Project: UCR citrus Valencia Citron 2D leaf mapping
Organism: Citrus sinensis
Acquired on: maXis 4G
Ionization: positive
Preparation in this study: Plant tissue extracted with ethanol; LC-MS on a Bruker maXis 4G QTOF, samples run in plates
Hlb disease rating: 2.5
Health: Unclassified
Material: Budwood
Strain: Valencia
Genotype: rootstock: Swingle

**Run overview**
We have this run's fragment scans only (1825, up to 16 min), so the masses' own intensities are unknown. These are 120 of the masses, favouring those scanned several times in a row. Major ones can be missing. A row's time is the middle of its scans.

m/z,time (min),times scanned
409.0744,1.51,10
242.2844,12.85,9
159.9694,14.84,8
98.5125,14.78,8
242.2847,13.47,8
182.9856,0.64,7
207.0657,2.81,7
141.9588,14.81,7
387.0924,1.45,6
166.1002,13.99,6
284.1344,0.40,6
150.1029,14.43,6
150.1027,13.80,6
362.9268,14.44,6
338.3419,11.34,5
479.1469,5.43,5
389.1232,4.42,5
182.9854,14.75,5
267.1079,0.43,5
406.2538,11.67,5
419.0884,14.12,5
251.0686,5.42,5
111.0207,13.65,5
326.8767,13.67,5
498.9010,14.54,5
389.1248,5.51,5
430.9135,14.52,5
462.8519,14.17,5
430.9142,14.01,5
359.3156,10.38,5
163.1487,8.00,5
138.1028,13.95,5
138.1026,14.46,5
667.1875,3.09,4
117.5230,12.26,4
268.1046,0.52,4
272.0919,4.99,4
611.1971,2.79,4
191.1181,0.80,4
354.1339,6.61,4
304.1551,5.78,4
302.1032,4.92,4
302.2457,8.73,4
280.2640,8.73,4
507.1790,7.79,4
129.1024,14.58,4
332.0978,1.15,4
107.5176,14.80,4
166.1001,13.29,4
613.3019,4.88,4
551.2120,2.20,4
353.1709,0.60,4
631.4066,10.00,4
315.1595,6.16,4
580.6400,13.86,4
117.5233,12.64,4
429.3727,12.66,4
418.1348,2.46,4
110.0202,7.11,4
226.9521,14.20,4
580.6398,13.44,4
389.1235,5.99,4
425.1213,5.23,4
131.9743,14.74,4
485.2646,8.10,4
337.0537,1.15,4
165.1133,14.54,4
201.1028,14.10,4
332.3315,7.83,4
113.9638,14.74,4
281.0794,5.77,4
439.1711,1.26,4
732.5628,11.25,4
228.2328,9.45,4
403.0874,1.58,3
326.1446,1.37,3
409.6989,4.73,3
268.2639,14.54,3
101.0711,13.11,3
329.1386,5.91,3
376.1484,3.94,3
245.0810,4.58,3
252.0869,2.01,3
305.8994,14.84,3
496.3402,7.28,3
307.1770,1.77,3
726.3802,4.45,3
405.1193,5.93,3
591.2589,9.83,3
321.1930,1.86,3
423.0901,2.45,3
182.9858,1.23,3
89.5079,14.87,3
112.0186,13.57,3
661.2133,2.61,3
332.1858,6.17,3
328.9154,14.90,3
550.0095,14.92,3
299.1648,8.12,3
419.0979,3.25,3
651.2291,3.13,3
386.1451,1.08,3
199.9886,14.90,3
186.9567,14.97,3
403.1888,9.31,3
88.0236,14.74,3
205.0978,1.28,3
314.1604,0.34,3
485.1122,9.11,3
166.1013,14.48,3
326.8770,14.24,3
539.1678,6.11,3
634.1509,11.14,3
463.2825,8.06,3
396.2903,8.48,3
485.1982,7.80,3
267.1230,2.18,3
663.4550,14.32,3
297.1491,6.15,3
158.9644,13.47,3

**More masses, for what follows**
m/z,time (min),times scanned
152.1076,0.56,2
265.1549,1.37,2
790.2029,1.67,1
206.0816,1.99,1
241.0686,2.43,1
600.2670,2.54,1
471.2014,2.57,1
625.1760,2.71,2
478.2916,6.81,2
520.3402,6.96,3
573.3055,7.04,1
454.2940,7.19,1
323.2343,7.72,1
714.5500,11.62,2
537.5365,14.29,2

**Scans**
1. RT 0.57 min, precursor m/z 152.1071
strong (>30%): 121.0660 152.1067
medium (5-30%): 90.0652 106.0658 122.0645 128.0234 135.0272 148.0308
[M+H]+ of C9H13NO, probably N-Methyltyramine, CNCCc1ccc(O)cc1. A better scan would help confirm this. Estimated probability 0.74.
Chance of each structure for C9H13NO [M+H]+:
N-Methyltyramine, CNCCc1ccc(O)cc1 74%
not listed 26%
Fragment ions:
152.1067 C9H14NO+ precursor
121.0660 C8H9O+ loss of CH5N
106.0658 C7H8N+ loss of C2H6O

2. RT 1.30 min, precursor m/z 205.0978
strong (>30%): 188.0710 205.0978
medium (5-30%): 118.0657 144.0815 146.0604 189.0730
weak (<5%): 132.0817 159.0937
C11H12N2O2, seen as [M+H]+. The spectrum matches Tryptophan, NC(Cc1c[nH]c2ccccc12)C(=O)O (MSI level 2). Could also be O=C(O)CNCc1c[nH]c2ccccc12. Class: Organoheterocyclic compounds > Indoles and derivatives.
Fragment ions:
205.0978 C11H13N2O2+ precursor
188.0710 C11H10NO2+ loss of NH3
146.0604 C9H8NO+ loss of C2H5NO
144.0815 C10H10N+ loss of CH3NO2
132.0817 C9H10N+ loss of C2H3NO2
118.0657 C8H8N+ loss of C3H5NO2

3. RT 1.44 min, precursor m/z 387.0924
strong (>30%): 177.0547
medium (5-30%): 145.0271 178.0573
[M+H]+ of C16H18O11, probably O-Feruloylgalactaric acid, COc1cc(C=CC(=O)OC(C(=O)O)C(O)C(O)C(O)C(=O)O)ccc1O. Estimated probability 0.80. Likely class: Organooxygen compounds. This ion alone may not settle the call.
Fragment ions:
177.0547 C10H9O3+ feruloyl acylium

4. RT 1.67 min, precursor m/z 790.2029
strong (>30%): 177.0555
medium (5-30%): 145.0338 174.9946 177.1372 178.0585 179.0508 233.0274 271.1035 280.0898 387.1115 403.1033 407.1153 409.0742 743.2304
[2M+NH4]+ of C16H18O11, probably O-Feruloylgalactaric acid, COc1cc(C=CC(=O)OC(C(=O)O)C(O)C(O)C(O)C(=O)O)ccc1O. This ion alone may not settle the call. Estimated probability 0.72.
Fragment ions:
403.1033 C20H19O9+
271.1035 C9H19O9+
177.0555 C10H9O3+ feruloyl acylium

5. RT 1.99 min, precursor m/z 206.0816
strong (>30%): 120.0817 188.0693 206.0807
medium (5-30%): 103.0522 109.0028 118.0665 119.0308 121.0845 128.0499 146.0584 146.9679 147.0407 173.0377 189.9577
[M+H]+ of C11H11NO3; best candidate, uncertain: 3-(2,3-dihydroindol-1-yl)-3-oxopropanoic acid, O=C(O)CC(=O)N1CCc2ccccc21. A better scan would help confirm this. Estimated probability 0.56.
Chance of each structure for C11H11NO3 [M+H]+:
3-(2,3-dihydroindol-1-yl)-3-oxopropanoic acid, O=C(O)CC(=O)N1CCc2ccccc21 56%
not listed 44%
Fragment ions:
206.0807 C11H12NO3+ precursor
128.0499 C9H6N+ loss of C2H6O3
120.0817 C8H10N+ loss of C3H2O3

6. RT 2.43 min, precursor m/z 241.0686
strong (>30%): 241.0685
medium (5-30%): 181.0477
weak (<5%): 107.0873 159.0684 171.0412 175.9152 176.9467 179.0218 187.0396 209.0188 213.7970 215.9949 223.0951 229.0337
Tentatively triacetin, CC(=O)OCC(COC(C)=O)OC(C)=O or a related isomer (C9H14O6, [M+Na]+).

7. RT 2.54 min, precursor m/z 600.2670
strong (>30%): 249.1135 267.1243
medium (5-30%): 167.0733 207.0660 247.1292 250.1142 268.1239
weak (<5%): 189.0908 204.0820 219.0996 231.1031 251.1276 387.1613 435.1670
Tentatively Lyoniresinol 9'-glucoside, COc1cc(C2c3c(cc(OC)c(O)c3OC)CC(CO)C2COC2OC(CO)C(O)C(O)C2O)cc(OC)c1O or a related isomer (C28H38O13, [M+NH4]+). Estimated probability 0.55. Likely class: Lignan glycosides.
Fragment ions:
251.1276 C14H19O4+
249.1135 C14H17O4+
207.0660 C11H11O4+
204.0820 C15H10N+

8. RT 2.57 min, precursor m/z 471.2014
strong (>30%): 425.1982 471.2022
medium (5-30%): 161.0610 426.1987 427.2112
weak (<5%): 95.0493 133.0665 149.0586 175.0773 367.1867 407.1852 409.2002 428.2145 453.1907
Limonin, CC1(C)OC2CC(=O)OCC23C1CC(=O)C1(C)C3CCC2(C)C(c3ccoc3)OC(=O)C3OC321 or a close isomer (C26H30O8, [M+H]+). Estimated probability 0.94.
Chance of each structure for C26H30O8 [M+H]+:
Limonin, CC1(C)OC2CC(=O)OCC23C1CC(=O)C1(C)C3CCC2(C)C(c3ccoc3)OC(=O)C3OC321 41%
not listed 59%
Fragment ions:
471.2022 C26H31O8+ precursor
453.1907 C26H29O7+ loss of H2O
427.2112 C25H31O6+ loss of CO2
425.1982 C25H29O6+ loss of CH2O2
407.1852 C25H27O5+ loss of CH2O2 + H2O
95.0493 C6H7O+

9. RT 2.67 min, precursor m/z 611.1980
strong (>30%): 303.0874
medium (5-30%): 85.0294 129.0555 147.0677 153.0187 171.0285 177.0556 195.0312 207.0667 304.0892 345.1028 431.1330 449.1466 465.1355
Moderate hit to Hesperidin, COc1ccc(C2CC(=O)c3c(O)cc(OC4OC(COC5OC(C)C(O)C(O)C5O)C(O)C(O)C4O)cc3O2)cc1O; C28H34O15 as [M+H]+. The formula is firmer than the structure. Ambiguous: Neohesperidin (COc1ccc(C2CC(=O)c3c(O)cc(OC4OC(CO)C(O)C(O)C4OC4OC(C)C(O)C(O)C4O)cc3O2)cc1O) fits too. Compound class: Phenylpropanoids and polyketides / Flavonoids.
Fragment ions:
449.1466 C22H25O10+
431.1330 C22H23O9+
345.1028 C11H21O12+
303.0874 C16H15O6+
177.0556 C10H9O3+
153.0187 C7H5O4+
129.0555 C6H9O3+
85.0294 C4H5O2+

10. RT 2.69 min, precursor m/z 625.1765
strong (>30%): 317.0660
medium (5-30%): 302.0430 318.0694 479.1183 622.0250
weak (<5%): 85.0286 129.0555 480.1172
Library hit: isorhamnetin-3-O-rutinoside; C28H32O16; [M+H]+; COc1cc(-c2oc3cc(O)cc(O)c3c(=O)c2OC2OC(COC3OC(C)C(O)C(O)C3O)C(O)C(O)C2O)ccc1O. Ambiguous: Isorhamnetin 3-O-neohesperidoside (COc1cc(-c2oc3cc(O)cc(O)c3c(=O)c2OC2OC(CO)C(O)C(O)C2OC2OC(C)C(O)C(O)C2O)ccc1O) fits too. (Flavonoids).
Fragment ions:
479.1183 C22H23O12+
317.0660 C16H13O7+
129.0555 C6H9O3+
85.0286 C4H5O2+

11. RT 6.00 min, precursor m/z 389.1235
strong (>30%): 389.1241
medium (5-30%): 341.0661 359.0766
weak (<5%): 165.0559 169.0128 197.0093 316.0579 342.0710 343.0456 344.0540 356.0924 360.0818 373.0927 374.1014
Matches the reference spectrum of 5-Demethylnobiletin. Formula C20H20O8, ion [M+H]+, structure c1c(-c2ccc(OC)c(OC)c2)oc2c(OC)c(OC)c(OC)c(O)c2c1=O. Isomers are not excluded. Belongs to Phenylpropanoids and polyketides / Flavonoids.
Fragment ions:
389.1241 C20H21O8+ precursor
374.1014 C19H18O8+•
373.0927 C19H17O8+ loss of CH4
359.0766 C18H15O8+ loss of C2H6
341.0661 C18H13O7+
197.0093 C8H5O6+
169.0128 C7H5O5+
165.0559 C9H9O3+

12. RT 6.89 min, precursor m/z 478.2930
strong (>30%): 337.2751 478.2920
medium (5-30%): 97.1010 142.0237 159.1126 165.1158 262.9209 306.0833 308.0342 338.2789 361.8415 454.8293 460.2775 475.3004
LPE 18:2, C23H44NO7P, [M+H]+; lysophosphatidylethanolamine by its class-specific fragments. The chain is known only by its carbons and double bonds.
Fragment ions:
478.2920 C23H45NO7P+ precursor
337.2751 C21H37O3+
97.1010 C7H13+

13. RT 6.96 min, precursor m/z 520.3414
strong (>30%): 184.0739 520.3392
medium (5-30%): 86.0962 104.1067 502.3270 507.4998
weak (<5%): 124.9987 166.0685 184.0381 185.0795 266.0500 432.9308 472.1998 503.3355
Level 3: LPC 18:2 | C26H50NO7P | [M+H]+. The chain is known only by its carbons and double bonds.
Fragment ions:
520.3392 C26H51NO7P+ precursor
184.0739 C5H15NO4P+
184.0381 C4H11NO5P+
104.1067 C5H14NO+
86.0962 C5H12N+

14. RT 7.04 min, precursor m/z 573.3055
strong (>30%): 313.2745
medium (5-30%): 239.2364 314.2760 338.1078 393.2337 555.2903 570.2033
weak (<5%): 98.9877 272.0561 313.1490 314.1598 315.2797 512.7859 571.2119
A weak lead: LPI 16:0, C25H49O12P, [M+H]+. A better scan would help confirm this. Estimated probability 0.69.
Fragment ions:
313.2745 C19H37O3+
239.2364 C16H31O+

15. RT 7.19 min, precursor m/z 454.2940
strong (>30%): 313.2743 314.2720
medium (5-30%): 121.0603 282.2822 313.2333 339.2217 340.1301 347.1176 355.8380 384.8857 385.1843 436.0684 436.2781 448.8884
Fragments are those of a lysophosphatidylethanolamine. Mass fits LPE 16:0, C21H44NO7P, as [M+H]+.
Fragment ions:
313.2743 C19H37O3+

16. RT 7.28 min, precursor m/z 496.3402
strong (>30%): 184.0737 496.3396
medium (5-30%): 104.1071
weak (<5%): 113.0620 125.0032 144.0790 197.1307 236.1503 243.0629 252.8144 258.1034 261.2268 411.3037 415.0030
Fragments are those of a lysophosphatidylcholine. Mass fits LPC 16:0, C24H50NO7P, as [M+H]+.
Fragment ions:
496.3396 C24H51NO7P+ precursor
243.0629 C7H16O7P+
197.1307 C8H22O3P+
184.0737 C5H15NO4P+
104.1071 C5H14NO+

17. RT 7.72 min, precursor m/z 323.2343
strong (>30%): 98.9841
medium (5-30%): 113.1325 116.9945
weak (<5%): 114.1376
[M+H]+ of C16H35O4P; best candidate, uncertain: Bis(2-ethylhexyl) phosphate, CCCCC(CC)COP(=O)(O)OCC(CC)CCCC. Estimated probability 0.62. Likely class: Organic phosphoric acids and derivatives.
Chance of each structure for C16H35O4P [M+H]+:
Bis(2-ethylhexyl) phosphate, CCCCC(CC)COP(=O)(O)OCC(CC)CCCC 62%
not listed 38%
Fragment ions:
113.1325 C8H17+
98.9841 H4O4P+

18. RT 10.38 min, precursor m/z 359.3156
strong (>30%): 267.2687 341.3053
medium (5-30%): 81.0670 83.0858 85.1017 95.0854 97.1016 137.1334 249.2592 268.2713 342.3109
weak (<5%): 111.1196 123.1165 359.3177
Likely the lipid MG 18:0 (C21H42O4, [M+H]+). Estimated probability 0.75.
Fragment ions:
359.3177 C21H43O4+ precursor
341.3053 C21H41O3+ loss of H2O
267.2687 C18H35O+ loss of C3H8O3
137.1334 C10H17+
123.1165 C9H15+
97.1016 C7H13+
95.0854 C7H11+
85.1017 C6H13+
83.0858 C6H11+

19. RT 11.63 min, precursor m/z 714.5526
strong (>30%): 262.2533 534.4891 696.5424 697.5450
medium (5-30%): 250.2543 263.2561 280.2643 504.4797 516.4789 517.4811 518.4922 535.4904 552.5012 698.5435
A weak lead: HexCer 34:2;O3, C40H75NO9, [M+H]+. Estimated probability 0.51.
Fragment ions:
696.5424 C40H74NO8+ loss of H2O
552.5012 C34H66NO4+
534.4891 C34H64NO3+
518.4922 C34H64NO2+
516.4789 C34H62NO2+
504.4797 C33H62NO2+
280.2643 C18H34NO+
262.2533 C18H32N+
250.2543 C17H32N+

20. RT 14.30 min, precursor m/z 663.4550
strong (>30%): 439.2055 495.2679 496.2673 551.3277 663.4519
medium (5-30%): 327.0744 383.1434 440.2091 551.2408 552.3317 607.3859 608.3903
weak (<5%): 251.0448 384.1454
[M+H]+ of C42H63O4P, probably Tris(2,4-di-tert-butylphenyl)phosphate, CC(C)(C)c1ccc(OP(=O)(Oc2ccc(C(C)(C)C)cc2C(C)(C)C)Oc2ccc(C(C)(C)C)cc2C(C)(C)C)c(C(C)(C)C)c1. Estimated probability 0.81. Likely class: Organic phosphoric acids and derivatives.
Chance of each structure for C42H63O4P [M+H]+:
Tris(2,4-di-tert-butylphenyl)phosphate, CC(C)(C)c1ccc(OP(=O)(Oc2ccc(C(C)(C)C)cc2C(C)(C)C)Oc2ccc(C(C)(C)C)cc2C(C)(C)C)c(C(C)(C)C)c1 81%
not listed 19%
Fragment ions:
663.4519 C42H64O4P+ precursor
551.3277 C34H48O4P+
495.2679 C30H40O4P+
439.2055 C26H32O4P+

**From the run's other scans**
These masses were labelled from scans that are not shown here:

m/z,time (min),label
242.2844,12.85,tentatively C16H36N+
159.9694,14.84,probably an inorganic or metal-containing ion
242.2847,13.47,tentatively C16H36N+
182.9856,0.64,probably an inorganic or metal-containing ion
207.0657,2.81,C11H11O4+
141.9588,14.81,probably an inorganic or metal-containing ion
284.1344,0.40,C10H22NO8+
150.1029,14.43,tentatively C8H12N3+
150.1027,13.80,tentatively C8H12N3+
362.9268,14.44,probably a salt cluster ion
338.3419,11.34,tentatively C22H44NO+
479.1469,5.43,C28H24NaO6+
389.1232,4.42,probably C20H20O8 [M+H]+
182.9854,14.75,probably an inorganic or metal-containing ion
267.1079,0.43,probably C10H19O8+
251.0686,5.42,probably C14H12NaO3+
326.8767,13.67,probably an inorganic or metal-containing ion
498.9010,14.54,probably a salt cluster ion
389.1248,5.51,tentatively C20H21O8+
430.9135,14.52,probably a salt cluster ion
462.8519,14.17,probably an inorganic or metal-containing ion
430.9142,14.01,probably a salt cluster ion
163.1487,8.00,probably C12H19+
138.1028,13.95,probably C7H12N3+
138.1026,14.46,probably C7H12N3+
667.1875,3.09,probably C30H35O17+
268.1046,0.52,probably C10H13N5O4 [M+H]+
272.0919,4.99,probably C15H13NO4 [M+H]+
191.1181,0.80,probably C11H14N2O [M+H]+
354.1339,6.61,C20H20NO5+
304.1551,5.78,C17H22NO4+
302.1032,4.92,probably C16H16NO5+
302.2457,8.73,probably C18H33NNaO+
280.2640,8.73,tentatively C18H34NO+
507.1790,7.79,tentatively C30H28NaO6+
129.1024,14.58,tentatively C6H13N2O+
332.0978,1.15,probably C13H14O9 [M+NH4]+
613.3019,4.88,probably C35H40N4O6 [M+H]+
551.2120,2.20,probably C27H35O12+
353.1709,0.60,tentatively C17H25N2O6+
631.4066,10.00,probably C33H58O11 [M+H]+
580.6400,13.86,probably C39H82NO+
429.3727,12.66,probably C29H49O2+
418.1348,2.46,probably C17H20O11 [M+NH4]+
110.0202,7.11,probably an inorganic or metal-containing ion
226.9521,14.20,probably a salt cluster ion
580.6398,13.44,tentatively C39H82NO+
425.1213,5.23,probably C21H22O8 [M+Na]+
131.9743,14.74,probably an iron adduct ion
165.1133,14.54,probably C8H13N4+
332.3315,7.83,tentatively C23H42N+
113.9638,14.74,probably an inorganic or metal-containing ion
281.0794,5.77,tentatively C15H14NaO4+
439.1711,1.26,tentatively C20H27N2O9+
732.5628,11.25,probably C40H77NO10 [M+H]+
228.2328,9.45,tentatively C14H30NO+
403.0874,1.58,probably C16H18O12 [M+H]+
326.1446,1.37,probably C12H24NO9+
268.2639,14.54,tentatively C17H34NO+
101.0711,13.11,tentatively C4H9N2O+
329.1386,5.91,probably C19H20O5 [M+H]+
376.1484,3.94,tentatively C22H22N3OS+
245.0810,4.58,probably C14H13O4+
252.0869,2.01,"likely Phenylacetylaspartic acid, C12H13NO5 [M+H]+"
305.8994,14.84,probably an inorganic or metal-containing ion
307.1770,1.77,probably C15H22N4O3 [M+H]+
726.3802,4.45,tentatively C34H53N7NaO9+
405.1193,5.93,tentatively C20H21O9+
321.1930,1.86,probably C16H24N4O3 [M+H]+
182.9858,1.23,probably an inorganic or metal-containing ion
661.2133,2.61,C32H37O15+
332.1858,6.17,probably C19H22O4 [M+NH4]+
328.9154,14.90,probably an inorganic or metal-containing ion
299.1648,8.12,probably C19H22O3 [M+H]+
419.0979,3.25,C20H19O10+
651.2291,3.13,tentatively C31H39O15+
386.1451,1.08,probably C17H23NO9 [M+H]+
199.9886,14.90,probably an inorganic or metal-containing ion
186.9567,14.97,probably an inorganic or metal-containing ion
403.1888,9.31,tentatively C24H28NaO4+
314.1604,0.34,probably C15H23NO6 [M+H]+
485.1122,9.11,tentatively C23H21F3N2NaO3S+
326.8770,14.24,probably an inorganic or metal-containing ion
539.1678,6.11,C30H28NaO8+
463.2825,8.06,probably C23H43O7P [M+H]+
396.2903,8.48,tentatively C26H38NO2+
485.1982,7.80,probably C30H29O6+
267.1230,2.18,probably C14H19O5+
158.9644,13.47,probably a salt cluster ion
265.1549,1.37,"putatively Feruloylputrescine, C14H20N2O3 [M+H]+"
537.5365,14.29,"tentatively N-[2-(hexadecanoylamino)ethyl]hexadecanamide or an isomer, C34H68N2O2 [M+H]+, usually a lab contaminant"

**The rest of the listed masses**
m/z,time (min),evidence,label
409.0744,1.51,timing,probably [M+Na]+ of the molecule that gives 387.0924 (likely O-Feruloylgalactaric acid)
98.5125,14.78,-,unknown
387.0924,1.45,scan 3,"likely O-Feruloylgalactaric acid, C16H18O11 [M+H]+"
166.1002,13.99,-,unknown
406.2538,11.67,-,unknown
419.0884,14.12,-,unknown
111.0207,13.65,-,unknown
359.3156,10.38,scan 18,"likely MG 18:0, C21H42O4 [M+H]+"
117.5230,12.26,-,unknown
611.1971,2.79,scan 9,"tentatively Hesperidin or an isomer, C28H34O15 [M+H]+"
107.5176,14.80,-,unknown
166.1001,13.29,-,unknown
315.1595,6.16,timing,probably [M+H]+ of the molecule that gives 332.1858 (C19H22O4)
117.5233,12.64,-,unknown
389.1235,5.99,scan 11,"putatively 5-Demethylnobiletin, C20H20O8 [M+H]+"
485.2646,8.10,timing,probably [M+Na]+ of the molecule that gives 463.2825 (C23H43O7P)
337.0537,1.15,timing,probably [M+Na]+ of the molecule that gives 332.0978 (C13H14O9)
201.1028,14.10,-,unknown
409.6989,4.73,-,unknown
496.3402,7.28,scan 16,"LPC 16:0, C24H50NO7P [M+H]+"
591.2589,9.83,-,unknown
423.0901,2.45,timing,probably [M+Na]+ of the molecule that gives 418.1348 (C17H20O11)
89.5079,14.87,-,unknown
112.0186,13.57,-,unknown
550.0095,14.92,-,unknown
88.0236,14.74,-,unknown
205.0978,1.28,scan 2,"putatively Tryptophan or an isomer, C11H12N2O2 [M+H]+"
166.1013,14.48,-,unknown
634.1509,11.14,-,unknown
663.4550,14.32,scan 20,"likely Tris(2,4-di-tert-butylphenyl)phosphate, C42H63O4P [M+H]+, usually a lab contaminant"
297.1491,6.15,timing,probably [M+H-H2O]+ of the molecule that gives 332.1858 (C19H22O4)
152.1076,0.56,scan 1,"likely N-Methyltyramine, C9H13NO [M+H]+"
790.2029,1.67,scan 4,"likely O-Feruloylgalactaric acid, C16H18O11 [2M+NH4]+"
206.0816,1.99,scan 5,"tentatively 3-(2,3-dihydroindol-1-yl)-3-oxopropanoic acid, C11H11NO3 [M+H]+"
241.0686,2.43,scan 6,"tentatively triacetin or an isomer, C9H14O6 [M+Na]+"
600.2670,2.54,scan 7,"tentatively Lyoniresinol 9'-glucoside or an isomer, C28H38O13 [M+NH4]+"
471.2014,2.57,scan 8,"Limonin or an isomer, C26H30O8 [M+H]+"
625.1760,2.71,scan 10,"putatively isorhamnetin-3-O-rutinoside or an isomer, C28H32O16 [M+H]+"
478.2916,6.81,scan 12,"LPE 18:2, C23H44NO7P [M+H]+"
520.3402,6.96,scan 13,"LPC 18:2, C26H50NO7P [M+H]+"
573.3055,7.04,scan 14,"tentatively LPI 16:0, C25H49O12P [M+H]+"
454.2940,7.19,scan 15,"LPE 16:0, C21H44NO7P [M+H]+"
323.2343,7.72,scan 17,"tentatively Bis(2-ethylhexyl) phosphate, C16H35O4P [M+H]+, usually a lab contaminant"
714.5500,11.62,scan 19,"tentatively HexCer 34:2;O3, C40H75NO9 [M+H]+"

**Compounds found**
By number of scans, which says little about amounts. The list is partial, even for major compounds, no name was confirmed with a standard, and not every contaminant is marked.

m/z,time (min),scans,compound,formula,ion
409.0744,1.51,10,likely O-Feruloylgalactaric acid,C16H18O11,probably [M+Na]+
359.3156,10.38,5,likely MG 18:0,C21H42O4,[M+H]+
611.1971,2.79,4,tentatively Hesperidin or an isomer,C28H34O15,[M+H]+
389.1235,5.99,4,putatively 5-Demethylnobiletin,C20H20O8,[M+H]+
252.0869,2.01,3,likely Phenylacetylaspartic acid,C12H13NO5,[M+H]+
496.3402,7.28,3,LPC 16:0,C24H50NO7P,[M+H]+
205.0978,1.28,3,putatively Tryptophan or an isomer,C11H12N2O2,[M+H]+
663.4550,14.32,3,"likely Tris(2,4-di-tert-butylphenyl)phosphate, usually a lab contaminant",C42H63O4P,[M+H]+
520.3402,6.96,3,LPC 18:2,C26H50NO7P,[M+H]+
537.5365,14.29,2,"tentatively N-[2-(hexadecanoylamino)ethyl]hexadecanamide or an isomer, usually a lab contaminant",C34H68N2O2,[M+H]+
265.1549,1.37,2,putatively Feruloylputrescine,C14H20N2O3,[M+H]+
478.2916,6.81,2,LPE 18:2,C23H44NO7P,[M+H]+
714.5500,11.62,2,tentatively HexCer 34:2;O3,C40H75NO9,[M+H]+
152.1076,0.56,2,likely N-Methyltyramine,C9H13NO,[M+H]+
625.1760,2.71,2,putatively isorhamnetin-3-O-rutinoside or an isomer,C28H32O16,[M+H]+
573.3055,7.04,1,tentatively LPI 16:0,C25H49O12P,[M+H]+
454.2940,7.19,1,LPE 16:0,C21H44NO7P,[M+H]+
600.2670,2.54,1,tentatively Lyoniresinol 9'-glucoside or an isomer,C28H38O13,[M+NH4]+
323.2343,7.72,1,"tentatively Bis(2-ethylhexyl) phosphate, usually a lab contaminant",C16H35O4P,[M+H]+
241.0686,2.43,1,tentatively triacetin or an isomer,C9H14O6,[M+Na]+
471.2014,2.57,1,Limonin or an isomer,C26H30O8,[M+H]+
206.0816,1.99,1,"tentatively 3-(2,3-dihydroindol-1-yl)-3-oxopropanoic acid",C11H11NO3,[M+H]+